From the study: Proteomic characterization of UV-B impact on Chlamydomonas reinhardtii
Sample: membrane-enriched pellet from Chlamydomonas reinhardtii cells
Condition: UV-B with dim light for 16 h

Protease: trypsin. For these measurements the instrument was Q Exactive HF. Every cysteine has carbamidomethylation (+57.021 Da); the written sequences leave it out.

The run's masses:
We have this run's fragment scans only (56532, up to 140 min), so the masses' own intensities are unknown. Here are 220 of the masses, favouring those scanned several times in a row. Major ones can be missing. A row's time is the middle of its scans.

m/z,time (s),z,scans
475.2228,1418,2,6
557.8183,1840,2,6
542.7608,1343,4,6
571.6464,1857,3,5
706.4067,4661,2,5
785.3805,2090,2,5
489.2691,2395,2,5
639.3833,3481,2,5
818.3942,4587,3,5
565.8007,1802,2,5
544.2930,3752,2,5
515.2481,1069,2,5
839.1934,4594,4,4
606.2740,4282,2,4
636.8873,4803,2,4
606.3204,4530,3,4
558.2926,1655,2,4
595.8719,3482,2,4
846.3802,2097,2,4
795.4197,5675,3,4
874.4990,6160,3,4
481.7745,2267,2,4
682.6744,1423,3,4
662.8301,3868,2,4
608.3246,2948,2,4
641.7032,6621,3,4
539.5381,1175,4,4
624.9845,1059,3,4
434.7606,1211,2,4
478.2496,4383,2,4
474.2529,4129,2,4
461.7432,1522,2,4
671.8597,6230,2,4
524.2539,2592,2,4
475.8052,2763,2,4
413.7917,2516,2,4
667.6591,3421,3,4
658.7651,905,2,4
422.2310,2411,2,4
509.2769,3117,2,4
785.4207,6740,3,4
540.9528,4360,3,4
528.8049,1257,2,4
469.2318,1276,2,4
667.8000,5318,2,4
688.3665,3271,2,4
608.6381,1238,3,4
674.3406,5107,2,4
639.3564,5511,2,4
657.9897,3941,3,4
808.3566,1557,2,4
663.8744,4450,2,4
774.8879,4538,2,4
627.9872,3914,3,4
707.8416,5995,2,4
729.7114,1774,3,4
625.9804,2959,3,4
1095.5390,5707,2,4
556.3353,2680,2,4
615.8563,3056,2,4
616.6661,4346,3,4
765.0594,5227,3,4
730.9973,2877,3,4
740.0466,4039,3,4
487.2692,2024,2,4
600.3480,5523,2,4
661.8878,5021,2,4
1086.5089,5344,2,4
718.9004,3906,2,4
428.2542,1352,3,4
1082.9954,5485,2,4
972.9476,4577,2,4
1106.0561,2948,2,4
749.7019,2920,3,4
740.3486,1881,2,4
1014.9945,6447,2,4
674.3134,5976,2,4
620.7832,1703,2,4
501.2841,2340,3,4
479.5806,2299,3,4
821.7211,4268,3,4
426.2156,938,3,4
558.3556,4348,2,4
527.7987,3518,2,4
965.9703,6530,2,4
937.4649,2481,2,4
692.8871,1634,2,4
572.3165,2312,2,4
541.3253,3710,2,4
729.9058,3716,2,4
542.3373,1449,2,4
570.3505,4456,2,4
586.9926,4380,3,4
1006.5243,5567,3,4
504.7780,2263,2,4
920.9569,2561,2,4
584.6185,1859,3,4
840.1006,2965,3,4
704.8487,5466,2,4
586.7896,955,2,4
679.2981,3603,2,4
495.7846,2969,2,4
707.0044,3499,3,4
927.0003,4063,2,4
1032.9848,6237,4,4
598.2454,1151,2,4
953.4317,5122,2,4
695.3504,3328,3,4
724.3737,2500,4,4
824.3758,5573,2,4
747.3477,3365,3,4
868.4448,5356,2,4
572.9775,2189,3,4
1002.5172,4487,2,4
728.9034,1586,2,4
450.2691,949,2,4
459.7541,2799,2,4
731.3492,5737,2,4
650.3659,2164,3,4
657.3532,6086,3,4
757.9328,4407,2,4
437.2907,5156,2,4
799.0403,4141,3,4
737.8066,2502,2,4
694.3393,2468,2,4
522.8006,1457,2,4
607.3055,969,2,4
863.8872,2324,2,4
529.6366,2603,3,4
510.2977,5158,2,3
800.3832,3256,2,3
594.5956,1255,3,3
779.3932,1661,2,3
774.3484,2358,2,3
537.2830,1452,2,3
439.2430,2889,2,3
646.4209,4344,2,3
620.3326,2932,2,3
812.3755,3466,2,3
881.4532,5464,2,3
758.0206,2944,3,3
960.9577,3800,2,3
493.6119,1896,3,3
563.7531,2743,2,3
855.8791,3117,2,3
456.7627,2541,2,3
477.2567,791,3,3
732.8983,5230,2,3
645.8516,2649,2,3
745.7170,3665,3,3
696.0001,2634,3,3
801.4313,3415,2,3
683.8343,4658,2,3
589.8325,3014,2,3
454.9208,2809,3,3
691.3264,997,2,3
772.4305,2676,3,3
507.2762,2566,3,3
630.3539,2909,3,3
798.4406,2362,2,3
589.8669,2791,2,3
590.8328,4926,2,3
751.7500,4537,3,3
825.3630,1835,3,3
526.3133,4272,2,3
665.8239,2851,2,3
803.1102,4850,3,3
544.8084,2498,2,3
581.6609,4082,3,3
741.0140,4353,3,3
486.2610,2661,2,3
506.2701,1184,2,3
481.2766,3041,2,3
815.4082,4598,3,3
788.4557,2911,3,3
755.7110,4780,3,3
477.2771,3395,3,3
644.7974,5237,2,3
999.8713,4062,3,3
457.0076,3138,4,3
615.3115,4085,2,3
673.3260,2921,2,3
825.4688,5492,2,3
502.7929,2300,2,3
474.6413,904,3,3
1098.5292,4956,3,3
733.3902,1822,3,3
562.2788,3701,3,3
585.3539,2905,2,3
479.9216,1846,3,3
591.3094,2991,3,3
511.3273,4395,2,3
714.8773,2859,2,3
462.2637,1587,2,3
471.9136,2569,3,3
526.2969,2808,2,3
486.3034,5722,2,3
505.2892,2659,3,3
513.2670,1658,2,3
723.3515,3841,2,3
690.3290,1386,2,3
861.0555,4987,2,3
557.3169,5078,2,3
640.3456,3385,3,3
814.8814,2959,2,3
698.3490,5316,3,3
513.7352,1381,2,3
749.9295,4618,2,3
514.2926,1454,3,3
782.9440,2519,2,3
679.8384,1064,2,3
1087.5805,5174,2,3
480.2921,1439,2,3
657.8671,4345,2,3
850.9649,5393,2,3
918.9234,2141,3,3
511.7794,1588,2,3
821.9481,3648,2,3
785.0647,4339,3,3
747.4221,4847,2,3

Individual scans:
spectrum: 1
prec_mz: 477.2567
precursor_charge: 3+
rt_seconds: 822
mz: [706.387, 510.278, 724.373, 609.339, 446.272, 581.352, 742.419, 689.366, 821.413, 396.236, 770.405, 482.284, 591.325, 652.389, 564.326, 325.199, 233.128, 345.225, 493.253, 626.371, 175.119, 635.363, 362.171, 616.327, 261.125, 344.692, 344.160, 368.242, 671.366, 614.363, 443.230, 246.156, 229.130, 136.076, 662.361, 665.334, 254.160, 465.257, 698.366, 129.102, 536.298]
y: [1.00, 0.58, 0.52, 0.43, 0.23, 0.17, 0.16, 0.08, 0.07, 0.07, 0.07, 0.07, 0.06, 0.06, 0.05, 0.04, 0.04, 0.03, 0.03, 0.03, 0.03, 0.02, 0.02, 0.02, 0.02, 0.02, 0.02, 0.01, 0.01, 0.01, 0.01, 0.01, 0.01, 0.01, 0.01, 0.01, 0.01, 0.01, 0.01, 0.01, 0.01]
Assigned peaks: 175.119 y(1) +R, 246.156 y(2) +A, 345.225 y(3) +V, 446.272 y(4) +T, 706.387 y(6) +PY, 254.160 b(2) +RP, 325.199 b(3) +A, 396.236 b(4) +A, 510.278 b(5) +N, 724.373 b(7) +VD, 229.130 y(2)-NH3, 689.366 y(6)-NH3, 344.692 y(6)-H2O 2+, 493.253 b(5)-NH3, 368.242 a(4), 482.284 a(5), 233.128 internal-PY-CO, 261.125 internal-PY, 344.160 internal-PYT-H2O, 362.171 internal-PYT, 136.076 imm Y
Interpretation: RPAANVDPYTVAR (99%)
From: Glutamine synthetase, chloroplastic (GLN2, Q42689)

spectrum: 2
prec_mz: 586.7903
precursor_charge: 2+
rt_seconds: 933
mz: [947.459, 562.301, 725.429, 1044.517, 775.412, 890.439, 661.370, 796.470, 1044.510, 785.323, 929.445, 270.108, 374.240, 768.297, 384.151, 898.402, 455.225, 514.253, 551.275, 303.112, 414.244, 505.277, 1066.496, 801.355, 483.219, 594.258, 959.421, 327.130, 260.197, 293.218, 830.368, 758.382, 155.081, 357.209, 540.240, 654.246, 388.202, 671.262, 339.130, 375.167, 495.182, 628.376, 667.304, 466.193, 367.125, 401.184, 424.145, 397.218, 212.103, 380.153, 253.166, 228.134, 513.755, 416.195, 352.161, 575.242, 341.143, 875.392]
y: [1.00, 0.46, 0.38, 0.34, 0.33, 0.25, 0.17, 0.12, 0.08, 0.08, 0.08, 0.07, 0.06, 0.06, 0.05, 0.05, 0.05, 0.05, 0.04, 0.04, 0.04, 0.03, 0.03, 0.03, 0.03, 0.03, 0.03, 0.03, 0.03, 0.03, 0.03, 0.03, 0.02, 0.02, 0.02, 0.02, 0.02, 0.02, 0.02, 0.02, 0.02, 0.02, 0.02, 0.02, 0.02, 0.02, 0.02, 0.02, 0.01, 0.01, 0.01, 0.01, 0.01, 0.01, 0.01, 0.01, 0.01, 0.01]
Assigned peaks: 260.197 y(2) +IK, 374.240 y(3) +N, 505.277 y(4) +M, 562.301 y(5) +G, 661.370 y(6) +V, 775.412 y(7) +N, 890.439 y(8) +D, 947.459 y(9) +G, 1044.517 y(10) +P, 551.275 y(11) 2+ +G, 357.209 y(3)-NH3, 758.382 y(7)-NH3, 929.445 y(9)-H2O, 513.755 y(10)-H2O 2+, 380.153 b(5)-H2O, 495.182 b(6)-NH3, 155.081 internal-GP, 212.103 internal-GPG, 228.134 internal-NI, 270.108 internal-PGD, 303.112 internal-GMN, 327.130 internal-GPGD, 384.151 internal-PGDN, 416.195 internal-GMNI, 483.219 internal-PGDNV, 540.240 internal-PGDNVG
Interpretation: AGPGDNVGMNIK (99%)
From: Elongation factor Tu, chloroplastic (CHLRE_12g498600v5, A0A2K3D3E1)

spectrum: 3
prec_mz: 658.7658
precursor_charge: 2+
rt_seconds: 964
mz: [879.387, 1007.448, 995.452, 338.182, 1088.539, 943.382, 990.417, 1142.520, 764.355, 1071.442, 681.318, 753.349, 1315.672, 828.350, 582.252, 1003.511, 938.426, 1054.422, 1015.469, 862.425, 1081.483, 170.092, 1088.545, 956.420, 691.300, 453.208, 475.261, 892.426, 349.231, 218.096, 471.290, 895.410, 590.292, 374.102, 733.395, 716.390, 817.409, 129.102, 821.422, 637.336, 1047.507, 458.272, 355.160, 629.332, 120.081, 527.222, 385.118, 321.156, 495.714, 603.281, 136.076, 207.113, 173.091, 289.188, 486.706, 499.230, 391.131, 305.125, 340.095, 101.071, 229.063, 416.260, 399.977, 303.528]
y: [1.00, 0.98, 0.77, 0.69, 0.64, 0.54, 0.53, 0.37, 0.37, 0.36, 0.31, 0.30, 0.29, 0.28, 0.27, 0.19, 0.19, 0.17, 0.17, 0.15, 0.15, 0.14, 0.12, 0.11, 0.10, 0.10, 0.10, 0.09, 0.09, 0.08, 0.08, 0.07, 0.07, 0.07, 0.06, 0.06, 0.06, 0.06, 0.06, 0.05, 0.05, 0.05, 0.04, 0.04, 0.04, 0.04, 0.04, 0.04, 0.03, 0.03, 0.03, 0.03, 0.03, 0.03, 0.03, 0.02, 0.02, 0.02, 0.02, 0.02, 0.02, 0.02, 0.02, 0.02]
Assigned peaks: 338.182 y(2) +YR, 453.208 y(3) +D, 582.252 y(4) +E, 681.318 y(5) +V, 828.350 y(6) +M[Oxidation], 943.382 y(7) +D, 1071.442 y(8) +Q, 321.156 y(2)-NH3, 764.355 y(6)-CH4SO, 879.387 y(7)-CH4SO, 1007.448 y(8)-CH4SO, 1054.422 y(8)-NH3, 527.222 y(8)-H2O 2+, 229.063 b(2)-NH3, 218.096 a(2), 101.071 imm Q, 136.076 imm Y
Interpretation: NMQDM[Oxidation]VEDYR (99%)
From: Keratin, type II cytoskeletal 1 (KRT1, P04264, Homo sapiens) (or a close relative), a common contaminant
Probably co-isolated: TAFGGQYDVNSR (2+), giving 173.091 b(2), 475.261 y(4), 590.292 y(5), 753.349 y(6), 938.426 y(8), 995.452 y(9), 1142.520 y(10)

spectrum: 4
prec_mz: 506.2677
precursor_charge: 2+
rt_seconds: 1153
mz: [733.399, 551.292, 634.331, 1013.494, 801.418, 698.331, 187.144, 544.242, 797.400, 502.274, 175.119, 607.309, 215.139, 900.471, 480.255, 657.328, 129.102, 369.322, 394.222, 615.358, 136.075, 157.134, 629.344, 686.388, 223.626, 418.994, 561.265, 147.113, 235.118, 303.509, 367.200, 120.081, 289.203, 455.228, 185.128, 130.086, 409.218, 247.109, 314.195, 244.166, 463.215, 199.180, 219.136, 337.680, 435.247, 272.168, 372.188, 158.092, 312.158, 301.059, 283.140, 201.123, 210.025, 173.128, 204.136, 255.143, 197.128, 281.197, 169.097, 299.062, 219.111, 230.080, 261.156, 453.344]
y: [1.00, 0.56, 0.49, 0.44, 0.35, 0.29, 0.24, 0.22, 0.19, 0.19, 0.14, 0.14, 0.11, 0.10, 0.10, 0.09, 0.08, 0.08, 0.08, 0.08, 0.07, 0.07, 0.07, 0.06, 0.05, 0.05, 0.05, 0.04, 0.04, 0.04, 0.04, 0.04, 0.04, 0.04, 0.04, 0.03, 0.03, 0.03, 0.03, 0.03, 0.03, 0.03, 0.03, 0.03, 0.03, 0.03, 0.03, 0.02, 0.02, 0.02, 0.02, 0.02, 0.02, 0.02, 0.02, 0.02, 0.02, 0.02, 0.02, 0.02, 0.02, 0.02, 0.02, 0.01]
Assigned peaks: 175.119 y(1) +R, 409.218 y(3) +SF, 480.255 y(4) +A, 551.292 y(5) +A, 698.331 y(6) +M[Oxidation], 797.400 y(7) +V, 215.139 b(2) +TI, 158.092 y(1)-NH3, 634.331 y(6)-CH4SO, 733.399 y(7)-CH4SO, 197.128 b(2)-H2O, 187.144 a(2), 120.081 imm F
Interpretation: TIVM[Oxidation]AASFR (99%)
From: Transaldolase (CHLRE_01g032650v5, A8HQP0)

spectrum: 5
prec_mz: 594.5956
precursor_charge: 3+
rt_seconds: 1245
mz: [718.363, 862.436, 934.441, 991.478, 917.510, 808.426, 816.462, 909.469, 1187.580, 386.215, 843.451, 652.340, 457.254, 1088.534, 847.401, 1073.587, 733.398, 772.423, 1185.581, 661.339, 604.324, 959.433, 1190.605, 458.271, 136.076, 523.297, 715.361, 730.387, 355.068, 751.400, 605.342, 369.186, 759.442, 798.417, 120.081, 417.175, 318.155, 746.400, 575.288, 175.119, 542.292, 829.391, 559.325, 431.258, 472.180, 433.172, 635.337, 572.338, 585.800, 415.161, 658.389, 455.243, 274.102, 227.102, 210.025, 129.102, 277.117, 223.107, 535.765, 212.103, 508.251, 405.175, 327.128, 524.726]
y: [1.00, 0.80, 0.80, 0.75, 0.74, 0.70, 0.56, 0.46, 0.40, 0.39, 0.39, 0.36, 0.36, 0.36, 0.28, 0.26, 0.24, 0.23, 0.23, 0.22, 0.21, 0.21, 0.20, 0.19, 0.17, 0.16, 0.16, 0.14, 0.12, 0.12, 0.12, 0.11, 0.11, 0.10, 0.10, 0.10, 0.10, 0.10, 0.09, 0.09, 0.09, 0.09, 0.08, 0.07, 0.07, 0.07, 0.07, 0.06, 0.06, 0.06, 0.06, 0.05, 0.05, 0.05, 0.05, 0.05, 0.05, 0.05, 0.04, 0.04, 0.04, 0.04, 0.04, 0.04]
Assigned peaks: 175.119 y(1) +R, 386.215 y(3) +PN, 457.254 y(4) +A, 604.324 y(5) +F, 661.339 y(6) +G, 718.363 y(7) +G, 847.401 y(8) +E, 934.441 y(9) +S, 433.172 b(4), 369.186 y(3)-NH3, 829.391 y(8)-H2O, 415.161 b(4)-H2O, 472.180 b(5)-H2O, 405.175 a(4), 274.102 internal-SGE, 120.081 imm F, 136.076 imm Y
Interpretation: [Gln->pyro-Glu]-QAYSGETQSEGGFAPNR (99%)
From: Oxygen-evolving enhancer protein 2, chloroplastic (PSBP, P11471)

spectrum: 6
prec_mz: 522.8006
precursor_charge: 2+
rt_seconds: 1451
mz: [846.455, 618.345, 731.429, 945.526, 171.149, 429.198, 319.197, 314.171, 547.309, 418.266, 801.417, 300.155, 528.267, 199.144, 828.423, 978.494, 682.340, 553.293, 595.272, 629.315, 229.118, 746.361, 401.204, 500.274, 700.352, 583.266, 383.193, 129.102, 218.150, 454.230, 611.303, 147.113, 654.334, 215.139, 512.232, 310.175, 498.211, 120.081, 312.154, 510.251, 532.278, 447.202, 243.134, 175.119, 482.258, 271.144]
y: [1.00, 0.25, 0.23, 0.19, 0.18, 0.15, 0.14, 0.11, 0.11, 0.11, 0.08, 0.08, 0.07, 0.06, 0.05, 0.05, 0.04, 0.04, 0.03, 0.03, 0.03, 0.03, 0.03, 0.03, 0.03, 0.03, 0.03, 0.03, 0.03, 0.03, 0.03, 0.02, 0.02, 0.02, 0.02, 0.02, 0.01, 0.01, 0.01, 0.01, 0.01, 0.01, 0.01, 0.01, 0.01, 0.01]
Assigned peaks: 147.113 y(1) +K, 218.150 y(2) +A, 319.197 y(3) +T, 418.266 y(4) +V, 547.309 y(5) +E, 618.345 y(6) +A, 731.429 y(7) +L, 846.455 y(8) +D, 945.526 y(9) +V, 199.144 b(2) +VV, 314.171 b(3) +D, 129.102 y(1)-H2O, 171.149 a(2), 229.118 internal-DL, 300.155 internal-DLA, 401.204 internal-AEVT, 429.198 internal-DLAE
Interpretation: VVDLAEVTAK (99%)
From: Glyceraldehyde-3-phosphate dehydrogenase A, chloroplastic (GAPA, P50362)

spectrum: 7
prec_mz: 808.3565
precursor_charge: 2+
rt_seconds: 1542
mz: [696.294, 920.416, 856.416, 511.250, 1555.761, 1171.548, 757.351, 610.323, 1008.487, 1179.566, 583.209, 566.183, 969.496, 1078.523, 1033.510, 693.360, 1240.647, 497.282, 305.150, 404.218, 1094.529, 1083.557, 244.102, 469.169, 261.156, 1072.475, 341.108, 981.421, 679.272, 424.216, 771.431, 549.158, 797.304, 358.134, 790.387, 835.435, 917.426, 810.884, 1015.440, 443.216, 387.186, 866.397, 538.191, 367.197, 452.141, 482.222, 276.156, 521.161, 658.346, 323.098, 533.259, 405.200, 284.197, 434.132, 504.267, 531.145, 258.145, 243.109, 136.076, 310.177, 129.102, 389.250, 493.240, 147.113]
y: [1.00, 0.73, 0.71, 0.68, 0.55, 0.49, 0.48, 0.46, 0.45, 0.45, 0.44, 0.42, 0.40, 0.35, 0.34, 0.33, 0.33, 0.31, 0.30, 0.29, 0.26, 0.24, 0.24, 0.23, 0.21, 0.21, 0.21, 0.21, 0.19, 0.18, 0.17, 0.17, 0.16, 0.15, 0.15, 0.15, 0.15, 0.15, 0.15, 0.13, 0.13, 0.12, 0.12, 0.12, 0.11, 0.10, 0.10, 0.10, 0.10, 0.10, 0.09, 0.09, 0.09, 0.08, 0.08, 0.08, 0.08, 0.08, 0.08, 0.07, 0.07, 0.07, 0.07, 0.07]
Assigned peaks: 147.113 y(1) +K, 261.156 y(2) +N, 424.216 y(3) +Y, 511.250 y(4) +S, 610.323 y(5) +V, 757.351 y(6) +M[Oxidation], 920.416 y(7) +Y, 1033.510 y(8) +L, 341.108 b(3) +[Gln->pyro-Glu]-QDN, 469.169 b(4) +Q, 583.209 b(5) +N, 696.294 b(6) +L, 129.102 y(1)-H2O, 493.240 y(4)-H2O, 693.360 y(6)-CH4SO, 856.416 y(7)-CH4SO, 969.496 y(8)-CH4SO, 323.098 b(3)-H2O, 452.141 b(4)-NH3, 566.183 b(5)-NH3, 679.272 b(6)-NH3, 358.134 internal-DNQ, 136.076 imm Y
Interpretation: [Gln->pyro-Glu]-QDNQNLYM[Oxidation]VSYNK (99%)
From: Small ribosomal subunit protein uS2c (rps2, A0A218N8X3)

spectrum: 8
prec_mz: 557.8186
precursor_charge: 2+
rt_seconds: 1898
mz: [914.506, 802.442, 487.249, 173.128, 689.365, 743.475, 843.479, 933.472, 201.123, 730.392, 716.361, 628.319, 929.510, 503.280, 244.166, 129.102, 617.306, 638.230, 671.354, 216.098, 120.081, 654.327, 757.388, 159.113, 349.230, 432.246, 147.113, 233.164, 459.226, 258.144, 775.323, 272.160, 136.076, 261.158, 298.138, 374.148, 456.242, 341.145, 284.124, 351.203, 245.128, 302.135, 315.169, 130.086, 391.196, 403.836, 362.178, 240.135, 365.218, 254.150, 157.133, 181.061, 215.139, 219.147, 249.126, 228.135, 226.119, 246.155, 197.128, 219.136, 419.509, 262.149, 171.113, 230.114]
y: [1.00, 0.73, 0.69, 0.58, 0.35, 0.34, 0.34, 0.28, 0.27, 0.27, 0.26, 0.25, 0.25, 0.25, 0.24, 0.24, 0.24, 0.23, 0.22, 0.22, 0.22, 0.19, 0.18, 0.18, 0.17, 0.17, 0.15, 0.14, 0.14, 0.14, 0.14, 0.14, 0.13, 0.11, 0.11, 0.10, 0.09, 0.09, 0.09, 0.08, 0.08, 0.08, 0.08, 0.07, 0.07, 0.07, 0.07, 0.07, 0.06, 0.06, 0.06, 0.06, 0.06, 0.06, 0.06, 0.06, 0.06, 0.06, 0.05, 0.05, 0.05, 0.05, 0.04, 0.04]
Assigned peaks: 147.113 y(1) +K, 244.166 y(2) +P, 617.306 y(5) +CNV, 730.392 y(6) +L, 843.479 y(7) +L, 914.506 y(8) +A, 201.123 b(2) +TV, 272.160 b(3) +A, 129.102 y(1)-H2O, 130.086 y(1)-NH3, 254.150 b(3)-H2O, 173.128 a(2), 374.148 internal-CNV
Interpretation: TVALLCNVPK (99%)
From: Uncharacterized protein (CHLRE_05g233050v5, A8JG73)

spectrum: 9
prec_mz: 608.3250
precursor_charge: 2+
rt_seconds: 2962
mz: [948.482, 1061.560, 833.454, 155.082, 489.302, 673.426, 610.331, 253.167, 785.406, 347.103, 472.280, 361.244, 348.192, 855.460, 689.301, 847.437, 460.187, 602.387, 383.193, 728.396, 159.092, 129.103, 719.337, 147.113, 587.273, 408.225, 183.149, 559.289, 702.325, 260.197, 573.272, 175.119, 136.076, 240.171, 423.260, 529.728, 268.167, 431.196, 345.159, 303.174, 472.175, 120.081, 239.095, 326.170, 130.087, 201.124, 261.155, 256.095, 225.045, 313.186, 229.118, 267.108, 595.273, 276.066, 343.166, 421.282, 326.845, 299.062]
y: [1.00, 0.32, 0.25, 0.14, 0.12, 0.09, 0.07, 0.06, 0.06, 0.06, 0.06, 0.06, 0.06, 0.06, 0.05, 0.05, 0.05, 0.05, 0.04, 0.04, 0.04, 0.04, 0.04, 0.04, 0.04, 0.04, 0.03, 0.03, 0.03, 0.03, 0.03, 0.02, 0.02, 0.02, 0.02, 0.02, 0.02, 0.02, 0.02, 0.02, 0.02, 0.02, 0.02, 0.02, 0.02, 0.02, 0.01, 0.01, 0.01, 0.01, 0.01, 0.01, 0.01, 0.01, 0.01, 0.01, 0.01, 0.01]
Assigned peaks: 147.113 y(1) +K, 260.197 y(2) +L, 361.244 y(3) +T, 489.302 y(4) +Q, 602.387 y(5) +L, 673.426 y(6) +A, 833.454 y(7) +C, 948.482 y(8) +D, 1061.560 y(9) +I, 155.082 b(2) +GP, 268.167 b(3) +I, 383.193 b(4) +D, 129.103 y(1)-H2O, 130.087 y(1)-NH3, 472.280 y(4)-NH3, 408.225 y(7)-H2O 2+, 240.171 a(3), 201.124 internal-ID-CO, 229.118 internal-ID, 276.066 internal-DC, 313.186 internal-ALQ, 326.170 internal-PID, 345.159 internal-CAL, 347.103 internal-DCA, 460.187 internal-IDCA
Interpretation: GPIDCALQTLK (99%)
From: Mitochondrial substrate carrier protein (CHLRE_16g672650v5, A0A2K3CVN0)

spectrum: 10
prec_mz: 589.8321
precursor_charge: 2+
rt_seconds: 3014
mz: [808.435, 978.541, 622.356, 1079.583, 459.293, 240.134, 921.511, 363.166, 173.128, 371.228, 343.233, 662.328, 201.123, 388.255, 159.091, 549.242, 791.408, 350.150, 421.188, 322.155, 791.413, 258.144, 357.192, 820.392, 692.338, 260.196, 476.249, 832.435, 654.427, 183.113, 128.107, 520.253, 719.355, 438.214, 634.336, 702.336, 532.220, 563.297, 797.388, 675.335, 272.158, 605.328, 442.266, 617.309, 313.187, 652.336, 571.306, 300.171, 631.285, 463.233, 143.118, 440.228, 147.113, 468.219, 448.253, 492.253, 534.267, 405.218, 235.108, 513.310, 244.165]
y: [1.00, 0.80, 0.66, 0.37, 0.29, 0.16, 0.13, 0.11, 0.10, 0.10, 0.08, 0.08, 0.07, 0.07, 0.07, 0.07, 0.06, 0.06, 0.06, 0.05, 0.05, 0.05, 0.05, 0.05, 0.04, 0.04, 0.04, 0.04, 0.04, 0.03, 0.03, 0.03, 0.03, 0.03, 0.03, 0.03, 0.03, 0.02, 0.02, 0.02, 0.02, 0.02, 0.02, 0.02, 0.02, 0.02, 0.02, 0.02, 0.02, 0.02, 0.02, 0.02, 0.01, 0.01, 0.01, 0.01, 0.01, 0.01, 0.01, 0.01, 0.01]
Assigned peaks: 147.113 y(1) +K, 260.196 y(2) +L, 388.255 y(3) +Q, 459.293 y(4) +A, 622.356 y(5) +Y, 808.435 y(6) +W, 921.511 y(7) +L, 978.541 y(8) +G, 1079.583 y(9) +T, 201.123 b(2) +VT, 258.144 b(3) +G, 371.228 b(4) +L, 791.408 b(7) +WYA, 442.266 y(4)-NH3, 605.328 y(5)-NH3, 183.113 b(2)-H2O, 240.134 b(3)-H2O, 173.128 a(2), 343.233 a(4), 235.108 internal-YA, 272.158 internal-TGL, 300.171 internal-LW, 313.187 internal-AQL, 322.155 internal-WY-CO, 350.150 internal-WY, 357.192 internal-GLW, 363.166 internal-YAQ, 421.188 internal-WYA, 463.233 internal-LWY, 476.249 internal-YAQL, 520.253 internal-GLWY, 534.267 internal-LWYA, 549.242 internal-WYAQ, 159.091 imm W
Interpretation: VTGLWYAQLK (99%)
From: Oxygen-evolving enhancer protein 1, chloroplastic (PSBO, P12853)

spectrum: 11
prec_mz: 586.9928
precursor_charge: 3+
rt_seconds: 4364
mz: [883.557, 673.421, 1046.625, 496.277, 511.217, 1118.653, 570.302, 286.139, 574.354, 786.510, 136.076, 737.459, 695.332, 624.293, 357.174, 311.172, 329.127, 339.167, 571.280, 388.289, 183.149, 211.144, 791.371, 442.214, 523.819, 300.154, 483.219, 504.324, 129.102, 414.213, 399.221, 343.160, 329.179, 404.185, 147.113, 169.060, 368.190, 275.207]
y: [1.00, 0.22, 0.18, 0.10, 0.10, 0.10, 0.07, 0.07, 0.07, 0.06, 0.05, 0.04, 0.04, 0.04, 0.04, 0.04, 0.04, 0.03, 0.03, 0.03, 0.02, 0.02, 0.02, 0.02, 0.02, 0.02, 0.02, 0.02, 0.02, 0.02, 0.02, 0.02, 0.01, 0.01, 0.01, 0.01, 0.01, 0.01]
Assigned peaks: 147.113 y(1) +K, 275.207 y(2) +K, 388.289 y(3) +L, 574.354 y(5) +AD, 673.421 y(6) +V, 786.510 y(7) +L, 883.557 y(8) +P, 1046.625 y(9) +Y, 523.819 y(9) 2+, 357.174 b(4), 129.102 y(1)-H2O, 169.060 b(2)-H2O, 339.167 b(4)-H2O, 511.217 b(6)-H2O, 624.293 b(7)-H2O, 695.332 b(8)-H2O, 329.179 a(4), 183.149 internal-PL-CO, 211.144 internal-PL, 286.139 internal-LGD, 300.154 internal-DLA, 343.160 internal-GLGD, 399.221 internal-LGDL, 496.277 internal-PLVAD, 136.076 imm Y
Interpretation: EGGLGDLAYPLVADLKK (99%)
From: Peroxiredoxin (thioredoxin peroxidase, Q9FE86)

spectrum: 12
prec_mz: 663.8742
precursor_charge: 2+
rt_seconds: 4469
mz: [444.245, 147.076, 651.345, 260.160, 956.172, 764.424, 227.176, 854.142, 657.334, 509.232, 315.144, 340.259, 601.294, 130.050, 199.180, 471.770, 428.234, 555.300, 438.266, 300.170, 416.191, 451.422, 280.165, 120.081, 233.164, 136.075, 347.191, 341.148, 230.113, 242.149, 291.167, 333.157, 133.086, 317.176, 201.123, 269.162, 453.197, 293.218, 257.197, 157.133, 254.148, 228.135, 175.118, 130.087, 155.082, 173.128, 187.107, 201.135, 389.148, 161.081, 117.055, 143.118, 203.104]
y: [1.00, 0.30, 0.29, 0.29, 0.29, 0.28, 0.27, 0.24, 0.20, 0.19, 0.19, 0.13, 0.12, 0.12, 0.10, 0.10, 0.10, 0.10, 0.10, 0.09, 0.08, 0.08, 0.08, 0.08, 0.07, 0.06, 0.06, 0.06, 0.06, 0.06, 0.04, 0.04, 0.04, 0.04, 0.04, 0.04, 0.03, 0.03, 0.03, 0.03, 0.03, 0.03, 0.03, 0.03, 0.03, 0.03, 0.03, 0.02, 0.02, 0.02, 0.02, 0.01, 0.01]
Assigned peaks: 147.076 y(1) +Q, 260.160 y(2) +L, 347.191 y(3) +S, 444.245 y(4) +P, 227.176 b(2) +LL, 340.259 b(3) +I, 130.050 y(1)-NH3, 242.149 y(2)-H2O, 199.180 a(2), 416.191 internal-WQT
Interpretation: LLIWQTQPSLQ (99%)
From: Uncharacterized protein (CHLRE_17g721300v5, A8J6F2)

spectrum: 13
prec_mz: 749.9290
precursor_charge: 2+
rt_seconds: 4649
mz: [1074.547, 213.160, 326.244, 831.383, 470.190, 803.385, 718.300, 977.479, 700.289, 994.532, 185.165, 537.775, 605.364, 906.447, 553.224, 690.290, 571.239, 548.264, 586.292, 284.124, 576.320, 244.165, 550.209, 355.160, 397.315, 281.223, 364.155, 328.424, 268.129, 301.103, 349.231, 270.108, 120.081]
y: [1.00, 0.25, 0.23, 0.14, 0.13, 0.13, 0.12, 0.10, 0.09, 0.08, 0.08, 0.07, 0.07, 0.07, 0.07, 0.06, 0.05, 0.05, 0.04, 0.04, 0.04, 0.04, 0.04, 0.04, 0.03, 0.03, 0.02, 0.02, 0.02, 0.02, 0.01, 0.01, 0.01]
Assigned peaks: 244.165 y(2) +PK, 605.364 y(5) +TFL, 906.447 y(8) +DAD, 977.479 y(9) +A, 1074.547 y(10) +P, 537.775 y(10) 2+, 213.160 b(2) +LV, 326.244 b(3) +L, 185.165 a(2), 284.124 internal-PAD, 355.160 internal-PADA, 470.190 internal-PADAD, 120.081 imm F
Interpretation: LVLVPADADTFLPK (99%)
From: Elongation factor EF-3 (CHLRE_14g615950v5, A0A2K3CXL2)

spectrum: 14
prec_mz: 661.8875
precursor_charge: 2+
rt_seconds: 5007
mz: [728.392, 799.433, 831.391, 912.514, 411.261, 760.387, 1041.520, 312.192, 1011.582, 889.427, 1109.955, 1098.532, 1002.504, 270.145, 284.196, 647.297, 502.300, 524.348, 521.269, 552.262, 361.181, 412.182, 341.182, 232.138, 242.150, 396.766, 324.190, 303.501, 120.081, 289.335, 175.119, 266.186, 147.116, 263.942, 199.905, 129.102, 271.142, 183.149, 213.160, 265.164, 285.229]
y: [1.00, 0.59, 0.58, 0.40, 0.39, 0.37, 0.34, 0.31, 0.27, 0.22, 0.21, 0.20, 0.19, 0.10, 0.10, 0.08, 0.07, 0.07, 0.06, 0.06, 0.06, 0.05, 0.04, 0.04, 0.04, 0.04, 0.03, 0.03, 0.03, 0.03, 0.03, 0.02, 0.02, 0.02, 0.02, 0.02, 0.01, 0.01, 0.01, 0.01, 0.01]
Assigned peaks: 502.300 y(6), 728.392 y(8) +PE, 799.433 y(9) +A, 912.514 y(10) +L, 1011.582 y(11) +V, 312.192 b(3) +[Formyl]-IGI, 411.261 b(4) +V, 524.348 b(5) +L, 129.102 y(1)-H2O, 284.196 a(3), 213.160 internal-IV, 242.150 internal-GAL, 412.182 internal-PEGGA
Interpretation: [Formyl]-IGIVLAPEGGALGK (40%); or anything else (60%)
From: Uncharacterized protein (CHLRE_05g233305v5, A0A2K3DRU1), if the peptide is right

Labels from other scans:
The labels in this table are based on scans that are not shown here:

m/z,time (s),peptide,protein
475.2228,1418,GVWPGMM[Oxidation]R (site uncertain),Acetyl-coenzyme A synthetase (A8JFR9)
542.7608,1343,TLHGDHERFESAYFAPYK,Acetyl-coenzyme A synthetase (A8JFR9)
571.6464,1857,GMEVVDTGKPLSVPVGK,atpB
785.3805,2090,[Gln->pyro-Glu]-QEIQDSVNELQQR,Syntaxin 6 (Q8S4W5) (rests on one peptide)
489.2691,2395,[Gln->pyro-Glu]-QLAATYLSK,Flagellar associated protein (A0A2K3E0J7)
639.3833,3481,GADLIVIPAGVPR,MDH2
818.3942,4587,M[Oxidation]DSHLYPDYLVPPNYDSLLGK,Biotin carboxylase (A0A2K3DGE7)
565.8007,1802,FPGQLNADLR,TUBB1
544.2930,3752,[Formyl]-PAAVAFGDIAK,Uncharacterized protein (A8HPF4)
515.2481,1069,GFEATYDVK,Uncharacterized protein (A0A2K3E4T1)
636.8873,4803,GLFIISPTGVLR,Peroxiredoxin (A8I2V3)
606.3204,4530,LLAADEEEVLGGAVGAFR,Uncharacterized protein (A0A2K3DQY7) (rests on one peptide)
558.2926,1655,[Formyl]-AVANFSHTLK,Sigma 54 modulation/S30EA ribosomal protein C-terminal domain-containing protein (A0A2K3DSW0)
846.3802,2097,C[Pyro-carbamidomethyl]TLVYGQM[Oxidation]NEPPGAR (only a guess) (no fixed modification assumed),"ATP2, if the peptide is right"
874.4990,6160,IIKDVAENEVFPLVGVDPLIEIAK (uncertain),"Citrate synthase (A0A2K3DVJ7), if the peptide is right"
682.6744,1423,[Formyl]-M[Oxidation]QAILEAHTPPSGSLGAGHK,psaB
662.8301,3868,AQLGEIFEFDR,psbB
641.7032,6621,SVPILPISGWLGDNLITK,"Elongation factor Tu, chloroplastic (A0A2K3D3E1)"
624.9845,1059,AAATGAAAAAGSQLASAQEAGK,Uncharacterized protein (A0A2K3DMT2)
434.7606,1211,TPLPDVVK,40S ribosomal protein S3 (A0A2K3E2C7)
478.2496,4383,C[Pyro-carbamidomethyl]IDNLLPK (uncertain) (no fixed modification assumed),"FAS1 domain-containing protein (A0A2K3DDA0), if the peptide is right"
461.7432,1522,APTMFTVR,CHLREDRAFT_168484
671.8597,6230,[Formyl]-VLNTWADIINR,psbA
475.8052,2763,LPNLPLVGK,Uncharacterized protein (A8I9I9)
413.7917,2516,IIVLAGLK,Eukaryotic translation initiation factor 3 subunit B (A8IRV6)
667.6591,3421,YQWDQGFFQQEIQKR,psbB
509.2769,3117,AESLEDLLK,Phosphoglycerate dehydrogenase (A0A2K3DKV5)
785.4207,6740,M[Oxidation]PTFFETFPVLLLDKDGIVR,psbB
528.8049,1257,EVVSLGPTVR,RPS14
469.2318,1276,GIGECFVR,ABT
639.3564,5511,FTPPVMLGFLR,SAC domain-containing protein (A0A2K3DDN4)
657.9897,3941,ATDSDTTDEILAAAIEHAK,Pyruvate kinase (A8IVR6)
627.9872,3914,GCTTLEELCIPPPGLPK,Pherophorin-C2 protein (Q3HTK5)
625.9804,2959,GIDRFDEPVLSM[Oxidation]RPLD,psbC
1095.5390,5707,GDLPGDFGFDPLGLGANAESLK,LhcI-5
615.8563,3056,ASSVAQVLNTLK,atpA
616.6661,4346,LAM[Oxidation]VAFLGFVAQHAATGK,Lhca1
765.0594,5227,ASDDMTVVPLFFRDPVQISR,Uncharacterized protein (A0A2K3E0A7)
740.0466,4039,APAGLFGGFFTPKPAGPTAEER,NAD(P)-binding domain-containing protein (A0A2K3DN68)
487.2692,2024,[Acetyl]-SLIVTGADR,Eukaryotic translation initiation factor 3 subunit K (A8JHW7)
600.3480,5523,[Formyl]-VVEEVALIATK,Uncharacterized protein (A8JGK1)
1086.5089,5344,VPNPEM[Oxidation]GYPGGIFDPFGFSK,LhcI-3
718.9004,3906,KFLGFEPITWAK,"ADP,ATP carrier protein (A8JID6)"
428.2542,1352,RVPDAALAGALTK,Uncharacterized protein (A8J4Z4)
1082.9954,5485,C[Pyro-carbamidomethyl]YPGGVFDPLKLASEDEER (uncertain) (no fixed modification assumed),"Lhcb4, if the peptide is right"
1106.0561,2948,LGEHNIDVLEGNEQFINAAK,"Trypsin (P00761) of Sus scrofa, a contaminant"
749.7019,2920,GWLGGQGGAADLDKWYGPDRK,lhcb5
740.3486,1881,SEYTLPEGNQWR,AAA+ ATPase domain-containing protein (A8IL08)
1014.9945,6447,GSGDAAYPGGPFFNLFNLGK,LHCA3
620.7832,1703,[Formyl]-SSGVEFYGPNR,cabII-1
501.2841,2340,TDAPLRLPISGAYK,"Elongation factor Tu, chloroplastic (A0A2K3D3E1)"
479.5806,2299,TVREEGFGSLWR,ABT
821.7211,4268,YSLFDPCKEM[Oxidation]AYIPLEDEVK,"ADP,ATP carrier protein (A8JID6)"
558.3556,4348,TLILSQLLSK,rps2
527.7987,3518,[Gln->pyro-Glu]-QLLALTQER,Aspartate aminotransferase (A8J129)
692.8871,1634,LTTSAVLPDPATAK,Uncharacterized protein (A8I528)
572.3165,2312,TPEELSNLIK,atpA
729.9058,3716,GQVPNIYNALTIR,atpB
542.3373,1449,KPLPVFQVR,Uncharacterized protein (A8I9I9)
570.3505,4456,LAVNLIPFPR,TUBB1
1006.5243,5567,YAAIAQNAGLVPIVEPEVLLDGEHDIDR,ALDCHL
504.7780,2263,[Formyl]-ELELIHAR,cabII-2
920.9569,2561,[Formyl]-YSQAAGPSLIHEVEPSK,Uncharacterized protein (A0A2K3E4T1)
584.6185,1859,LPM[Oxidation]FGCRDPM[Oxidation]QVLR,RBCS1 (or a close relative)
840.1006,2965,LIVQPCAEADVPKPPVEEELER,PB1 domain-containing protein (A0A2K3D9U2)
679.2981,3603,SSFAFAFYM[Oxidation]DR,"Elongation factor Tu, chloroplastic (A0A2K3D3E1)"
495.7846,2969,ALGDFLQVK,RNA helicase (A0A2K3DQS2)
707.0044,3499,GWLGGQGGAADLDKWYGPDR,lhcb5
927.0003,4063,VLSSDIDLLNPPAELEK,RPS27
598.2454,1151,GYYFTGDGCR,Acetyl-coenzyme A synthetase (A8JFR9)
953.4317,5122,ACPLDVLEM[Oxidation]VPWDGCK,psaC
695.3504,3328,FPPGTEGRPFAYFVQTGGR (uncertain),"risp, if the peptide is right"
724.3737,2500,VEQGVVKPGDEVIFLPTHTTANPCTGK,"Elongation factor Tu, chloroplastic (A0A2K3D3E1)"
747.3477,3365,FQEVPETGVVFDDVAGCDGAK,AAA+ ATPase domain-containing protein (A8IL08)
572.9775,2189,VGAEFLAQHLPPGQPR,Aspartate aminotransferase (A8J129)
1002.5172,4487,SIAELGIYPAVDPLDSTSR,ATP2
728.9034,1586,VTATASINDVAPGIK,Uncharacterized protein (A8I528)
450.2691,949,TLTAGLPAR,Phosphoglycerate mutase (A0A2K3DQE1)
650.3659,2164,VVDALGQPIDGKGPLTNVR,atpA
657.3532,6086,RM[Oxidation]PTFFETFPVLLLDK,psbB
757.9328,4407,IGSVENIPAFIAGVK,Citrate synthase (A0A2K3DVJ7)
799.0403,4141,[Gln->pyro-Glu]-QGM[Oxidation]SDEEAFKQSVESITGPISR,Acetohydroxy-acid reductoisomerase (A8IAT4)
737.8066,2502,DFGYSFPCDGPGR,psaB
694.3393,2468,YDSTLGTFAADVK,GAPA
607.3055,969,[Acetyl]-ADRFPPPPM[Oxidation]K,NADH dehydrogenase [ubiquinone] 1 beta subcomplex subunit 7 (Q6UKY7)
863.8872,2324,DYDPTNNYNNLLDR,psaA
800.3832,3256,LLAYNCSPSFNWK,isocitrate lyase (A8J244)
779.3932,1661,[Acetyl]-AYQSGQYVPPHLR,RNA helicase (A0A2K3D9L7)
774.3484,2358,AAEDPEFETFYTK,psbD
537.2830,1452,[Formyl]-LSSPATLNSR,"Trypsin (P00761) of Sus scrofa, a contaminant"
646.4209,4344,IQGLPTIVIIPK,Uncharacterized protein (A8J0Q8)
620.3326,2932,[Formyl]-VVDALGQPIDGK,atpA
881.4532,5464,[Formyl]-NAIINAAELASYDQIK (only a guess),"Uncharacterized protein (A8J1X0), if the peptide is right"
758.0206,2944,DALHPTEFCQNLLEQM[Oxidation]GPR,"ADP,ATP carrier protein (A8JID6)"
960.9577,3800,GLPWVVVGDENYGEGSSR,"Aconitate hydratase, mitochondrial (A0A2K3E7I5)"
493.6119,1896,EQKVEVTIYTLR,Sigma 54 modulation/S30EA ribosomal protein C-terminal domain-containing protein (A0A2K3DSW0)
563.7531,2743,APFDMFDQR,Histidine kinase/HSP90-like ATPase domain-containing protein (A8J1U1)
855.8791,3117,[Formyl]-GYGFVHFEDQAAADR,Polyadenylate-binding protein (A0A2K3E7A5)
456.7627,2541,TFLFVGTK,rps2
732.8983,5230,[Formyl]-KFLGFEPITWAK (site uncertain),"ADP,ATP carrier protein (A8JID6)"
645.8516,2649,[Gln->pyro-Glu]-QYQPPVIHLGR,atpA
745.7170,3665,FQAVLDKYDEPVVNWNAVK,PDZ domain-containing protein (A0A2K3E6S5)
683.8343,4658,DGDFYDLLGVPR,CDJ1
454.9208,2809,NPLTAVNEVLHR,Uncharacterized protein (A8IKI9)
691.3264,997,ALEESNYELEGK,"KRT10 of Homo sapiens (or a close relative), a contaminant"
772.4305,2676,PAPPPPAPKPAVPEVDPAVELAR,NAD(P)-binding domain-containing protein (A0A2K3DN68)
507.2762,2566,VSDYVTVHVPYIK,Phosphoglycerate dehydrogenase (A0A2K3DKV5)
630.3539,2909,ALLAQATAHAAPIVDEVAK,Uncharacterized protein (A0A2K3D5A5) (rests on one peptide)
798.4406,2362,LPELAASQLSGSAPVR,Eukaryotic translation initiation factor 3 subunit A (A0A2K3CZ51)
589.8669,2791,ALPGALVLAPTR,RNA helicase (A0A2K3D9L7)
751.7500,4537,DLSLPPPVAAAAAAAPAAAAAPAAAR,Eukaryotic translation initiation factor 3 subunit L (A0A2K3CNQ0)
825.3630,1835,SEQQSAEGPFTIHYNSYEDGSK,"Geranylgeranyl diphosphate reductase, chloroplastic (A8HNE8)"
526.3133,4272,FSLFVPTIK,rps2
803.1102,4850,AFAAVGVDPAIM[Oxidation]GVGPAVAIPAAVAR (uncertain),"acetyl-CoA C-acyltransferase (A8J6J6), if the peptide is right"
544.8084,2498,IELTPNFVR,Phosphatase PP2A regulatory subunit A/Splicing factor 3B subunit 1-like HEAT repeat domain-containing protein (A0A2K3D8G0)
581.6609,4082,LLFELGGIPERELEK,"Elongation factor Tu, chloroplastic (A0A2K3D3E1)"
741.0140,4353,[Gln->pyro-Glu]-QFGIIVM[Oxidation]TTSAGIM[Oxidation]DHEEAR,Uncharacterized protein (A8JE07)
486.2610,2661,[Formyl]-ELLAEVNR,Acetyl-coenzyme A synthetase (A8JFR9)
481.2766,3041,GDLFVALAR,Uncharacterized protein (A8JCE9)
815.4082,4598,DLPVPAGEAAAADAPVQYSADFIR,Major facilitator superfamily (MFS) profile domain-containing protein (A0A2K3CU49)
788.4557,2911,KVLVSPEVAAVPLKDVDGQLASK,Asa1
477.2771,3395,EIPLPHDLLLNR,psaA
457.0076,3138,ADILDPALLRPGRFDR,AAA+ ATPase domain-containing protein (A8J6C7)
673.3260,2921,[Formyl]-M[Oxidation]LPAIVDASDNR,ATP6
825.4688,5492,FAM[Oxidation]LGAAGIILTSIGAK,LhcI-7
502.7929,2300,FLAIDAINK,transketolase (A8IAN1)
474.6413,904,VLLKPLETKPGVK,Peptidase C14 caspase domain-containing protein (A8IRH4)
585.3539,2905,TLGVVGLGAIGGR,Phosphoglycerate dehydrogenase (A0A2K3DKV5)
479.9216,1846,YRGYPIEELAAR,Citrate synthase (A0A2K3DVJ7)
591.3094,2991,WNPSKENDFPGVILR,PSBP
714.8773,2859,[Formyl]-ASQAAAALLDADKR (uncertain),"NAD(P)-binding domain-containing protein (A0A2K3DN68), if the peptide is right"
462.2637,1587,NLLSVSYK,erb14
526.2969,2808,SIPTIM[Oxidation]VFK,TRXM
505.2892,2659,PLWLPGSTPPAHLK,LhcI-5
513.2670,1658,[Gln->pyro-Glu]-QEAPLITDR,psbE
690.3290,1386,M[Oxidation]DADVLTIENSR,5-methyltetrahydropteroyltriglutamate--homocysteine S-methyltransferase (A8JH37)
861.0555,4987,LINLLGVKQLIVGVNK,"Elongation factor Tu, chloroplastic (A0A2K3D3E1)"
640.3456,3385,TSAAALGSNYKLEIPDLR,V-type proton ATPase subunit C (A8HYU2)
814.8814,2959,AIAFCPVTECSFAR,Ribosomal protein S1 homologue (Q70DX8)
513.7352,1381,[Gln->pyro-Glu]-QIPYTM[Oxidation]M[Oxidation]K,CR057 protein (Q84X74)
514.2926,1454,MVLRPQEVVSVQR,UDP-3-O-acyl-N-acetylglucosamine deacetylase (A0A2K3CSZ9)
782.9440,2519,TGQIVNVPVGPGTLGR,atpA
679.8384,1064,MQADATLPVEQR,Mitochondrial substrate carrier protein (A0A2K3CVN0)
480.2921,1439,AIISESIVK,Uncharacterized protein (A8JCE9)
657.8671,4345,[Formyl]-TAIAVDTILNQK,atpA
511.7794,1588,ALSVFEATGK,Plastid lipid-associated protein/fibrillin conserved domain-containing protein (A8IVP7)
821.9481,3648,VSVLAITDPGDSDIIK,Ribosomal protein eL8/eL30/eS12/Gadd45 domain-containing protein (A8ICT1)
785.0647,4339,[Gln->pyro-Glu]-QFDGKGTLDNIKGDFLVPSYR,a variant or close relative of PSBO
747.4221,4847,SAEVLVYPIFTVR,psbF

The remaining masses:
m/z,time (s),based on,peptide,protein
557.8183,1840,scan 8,TVALLCNVPK,Uncharacterized protein (A8JG73)
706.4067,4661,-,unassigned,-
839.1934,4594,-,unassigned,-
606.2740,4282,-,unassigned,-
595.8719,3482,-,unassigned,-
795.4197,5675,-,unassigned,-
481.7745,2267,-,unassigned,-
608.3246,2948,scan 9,GPIDCALQTLK,Mitochondrial substrate carrier protein (A0A2K3CVN0)
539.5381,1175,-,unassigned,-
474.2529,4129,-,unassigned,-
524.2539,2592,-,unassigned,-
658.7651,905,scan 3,NMQDM[Oxidation]VEDYR,"KRT1 of Homo sapiens (or a close relative), a contaminant"
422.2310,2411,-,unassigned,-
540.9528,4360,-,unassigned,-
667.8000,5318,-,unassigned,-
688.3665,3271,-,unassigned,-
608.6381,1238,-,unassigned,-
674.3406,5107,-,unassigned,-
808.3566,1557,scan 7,[Gln->pyro-Glu]-QDNQNLYM[Oxidation]VSYNK,rps2
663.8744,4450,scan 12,LLIWQTQPSLQ,Uncharacterized protein (A8J6F2)
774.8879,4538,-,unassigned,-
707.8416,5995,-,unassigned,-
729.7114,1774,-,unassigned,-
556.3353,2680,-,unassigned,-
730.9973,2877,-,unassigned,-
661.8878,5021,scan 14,[Formyl]-IGIVLAPEGGALGK (only a guess),"Uncharacterized protein (A0A2K3DRU1), if the peptide is right"
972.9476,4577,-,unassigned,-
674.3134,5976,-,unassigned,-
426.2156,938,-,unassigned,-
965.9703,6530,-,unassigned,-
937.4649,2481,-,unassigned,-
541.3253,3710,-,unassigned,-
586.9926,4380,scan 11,EGGLGDLAYPLVADLKK,thioredoxin peroxidase
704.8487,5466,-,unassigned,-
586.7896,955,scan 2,AGPGDNVGMNIK,"Elongation factor Tu, chloroplastic (A0A2K3D3E1)"
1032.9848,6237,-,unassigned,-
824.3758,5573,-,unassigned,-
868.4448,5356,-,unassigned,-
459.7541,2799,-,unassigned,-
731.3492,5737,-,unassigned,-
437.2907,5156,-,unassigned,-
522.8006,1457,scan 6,VVDLAEVTAK,GAPA
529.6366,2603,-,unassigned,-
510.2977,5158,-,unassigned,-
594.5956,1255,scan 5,[Gln->pyro-Glu]-QAYSGETQSEGGFAPNR,PSBP
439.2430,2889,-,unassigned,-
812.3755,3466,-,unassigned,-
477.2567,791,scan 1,RPAANVDPYTVAR,GLN2
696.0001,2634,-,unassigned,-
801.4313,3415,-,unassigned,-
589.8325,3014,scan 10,VTGLWYAQLK,PSBO
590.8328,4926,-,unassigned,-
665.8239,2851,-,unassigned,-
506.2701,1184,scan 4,TIVM[Oxidation]AASFR,Transaldolase (A8HQP0)
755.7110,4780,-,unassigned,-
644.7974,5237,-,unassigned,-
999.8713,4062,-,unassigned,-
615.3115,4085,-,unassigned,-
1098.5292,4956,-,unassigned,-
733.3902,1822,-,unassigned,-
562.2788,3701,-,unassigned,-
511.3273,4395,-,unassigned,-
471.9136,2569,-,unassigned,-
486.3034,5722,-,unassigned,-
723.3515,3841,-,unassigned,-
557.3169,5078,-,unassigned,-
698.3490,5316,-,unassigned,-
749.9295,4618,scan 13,LVLVPADADTFLPK,Elongation factor EF-3 (A0A2K3CXL2)
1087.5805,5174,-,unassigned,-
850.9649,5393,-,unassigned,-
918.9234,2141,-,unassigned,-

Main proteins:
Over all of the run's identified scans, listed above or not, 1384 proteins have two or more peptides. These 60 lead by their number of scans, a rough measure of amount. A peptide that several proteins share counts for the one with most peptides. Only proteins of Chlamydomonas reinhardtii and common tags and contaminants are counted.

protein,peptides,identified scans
"Chlorophyll a-b binding protein, chloroplastic (cabII-2, Q9AXF6)",32,212
"Elongation factor Tu, chloroplastic (CHLRE_12g498600v5, A0A2K3D3E1)",39,180
"ATP synthase subunit beta, chloroplastic (atpB, P06541)",27,128
"Photosystem II CP47 reaction center protein (psbB, P37255)",18,121
"Tubulin beta-1/beta-2 chain (TUBB1, P04690)",22,89
"Oxygen-evolving enhancer protein 2, chloroplastic (PSBP, P11471)",20,80
"ATP synthase subunit alpha (atpA, Q96550)",28,75
"Photosystem II CP43 reaction center protein (psbC, P10898)",16,74
"AAA+ ATPase domain-containing protein (CHLRE_12g485800v5, A8IL08)",28,70
"Oxygen-evolving enhancer protein 1, chloroplastic (PSBO, P12853)",28,69
"Cytochrome f (petA, P23577)",18,69
"Malate synthase (MS1, Q6X898)",21,68
"ATP synthase subunit beta, mitochondrial (ATP2, P38482)",20,67
"ATP synthase subunit alpha, chloroplastic (atpA, P26526)",17,67
"Acetyl-coenzyme A synthetase (CHLRE_07g353450v5, A8JFR9)",26,66
"AAA+ ATPase domain-containing protein (CHLRE_17g720050v5, A8J6C7)",22,66
"Elongation factor Tu, chloroplastic (CHLRE_12g516200v5, A8JHX9)",33,65
"Small ribosomal subunit protein uS2c (rps2, A0A218N8X3)",29,65
"5-methyltetrahydropteroyltriglutamate--homocysteine S-methyltransferase (CHLRE_03g180750v5, A8JH37)",28,64
"Aconitate hydratase, mitochondrial (CHLRE_01g042750v5, A0A2K3E7I5)",29,63
"ADP,ATP carrier protein (CHLRE_08g358526v5, A8JID6)",15,62
"Trypsin (P00761, Sus scrofa), a common contaminant",8,62
"Chlorophyll a-b binding protein CP29 (Lhcb4, Q93WD2)",18,60
"Photosystem II D2 protein (psbD, P06007)",12,59
"Phosphoglycerate dehydrogenase (CHLRE_07g344400v5, A0A2K3DKV5)",28,58
"Keratin, type II cytoskeletal 1 (KRT1, P04264, Homo sapiens), a common contaminant",24,53
"Tubulin alpha-1 chain (TUBA1, P09204)",17,53
"Photosystem I P700 chlorophyll a apoprotein A1 (psaA, P12154)",10,53
"Mitochondrial substrate carrier protein (CHLRE_16g672650v5, A0A2K3CVN0)",17,52
"Ferredoxin--NADP reductase, chloroplastic (PETH, P53991)",15,52
"Pherophorin domain-containing protein (CHLRE_06g258800v5, A0A2K3DMI5)",17,51
"Uncharacterized protein (CHLRE_09g392867v5, A0A2K3DCH9)",33,50
"Uncharacterized protein (CHLRE_01g013700v5, A8HPF4)",15,49
"ADP,ATP carrier protein (ABT, P27080)",18,48
"CBS domain-containing protein (CHLRE_12g528000v5, A8J5B8)",18,48
"Heat shock 70 kDa protein (HSP70, P25840)",24,47
"Uncharacterized protein (CHLRE_01g002500v5, A0A2K3E4T1)",17,47
"FAS1 domain-containing protein (CHLRE_09g394200v5, A0A2K3DDA0)",19,45
"Clathrin heavy chain (CHLRE_02g101400v5, A0A2K3E2B8)",30,44
"Elongation factor 3 (CHLRE_04g222700v5, A8ISZ1)",29,42
"Glyceraldehyde-3-phosphate dehydrogenase A, chloroplastic (GAPA, P50362)",15,42
"Elongation factor G, chloroplastic (CHLRE_02g076250v5, A0A2K3E076)",24,41
"Flagellar associated protein (CHLRE_02g081050v5, A0A2K3E0J7)",17,41
"Chlorophyll a-b binding protein, chloroplastic (lhcb5, Q9FEK6)",11,41
"Citrate synthase (CHLRE_03g149100v5, A0A2K3DVJ7)",16,40
"Acetohydroxy-acid reductoisomerase (CHLRE_10g434750v5, A8IAT4)",14,40
"Biotin carboxylase (CHLRE_08g359350v5, A0A2K3DGE7)",22,39
"Small ribosomal subunit protein uS3c (rps3, Q08365)",27,38
"Polyprotein of EF-Ts, chloroplastic (PETs, A8J637)",20,38
"Photosystem I P700 chlorophyll a apoprotein A2 (psaB, P09144)",10,38
"Photosystem II protein D1 (psbA, P07753)",9,38
"Uncharacterized protein (CHLRE_09g415550v5, A8J4Z4)",18,37
"Chlorophyll a-b binding protein, chloroplastic (LhcI-3, Q75VY8)",9,37
"PB1 domain-containing protein (CHLRE_10g430501v5, A0A2K3D9U2)",23,36
"Keratin, type I cytoskeletal 9 (KRT9, P35527, Homo sapiens), a common contaminant",19,36
"Ribulose bisphosphate carboxylase large chain (rbcL, P00877)",17,36
"Fructose-bisphosphate aldolase 1, chloroplastic (ALDCHL, Q42690)",14,36
"mitochondrial processing peptidase (CHLRE_12g523850v5, A8J5P7)",14,36
"H(+)-exporting diphosphatase (CHLRE_09g394436v5, A8J0B0)",17,35
"ATP synthase gamma chain, chloroplastic (ATPC, P12113)",13,35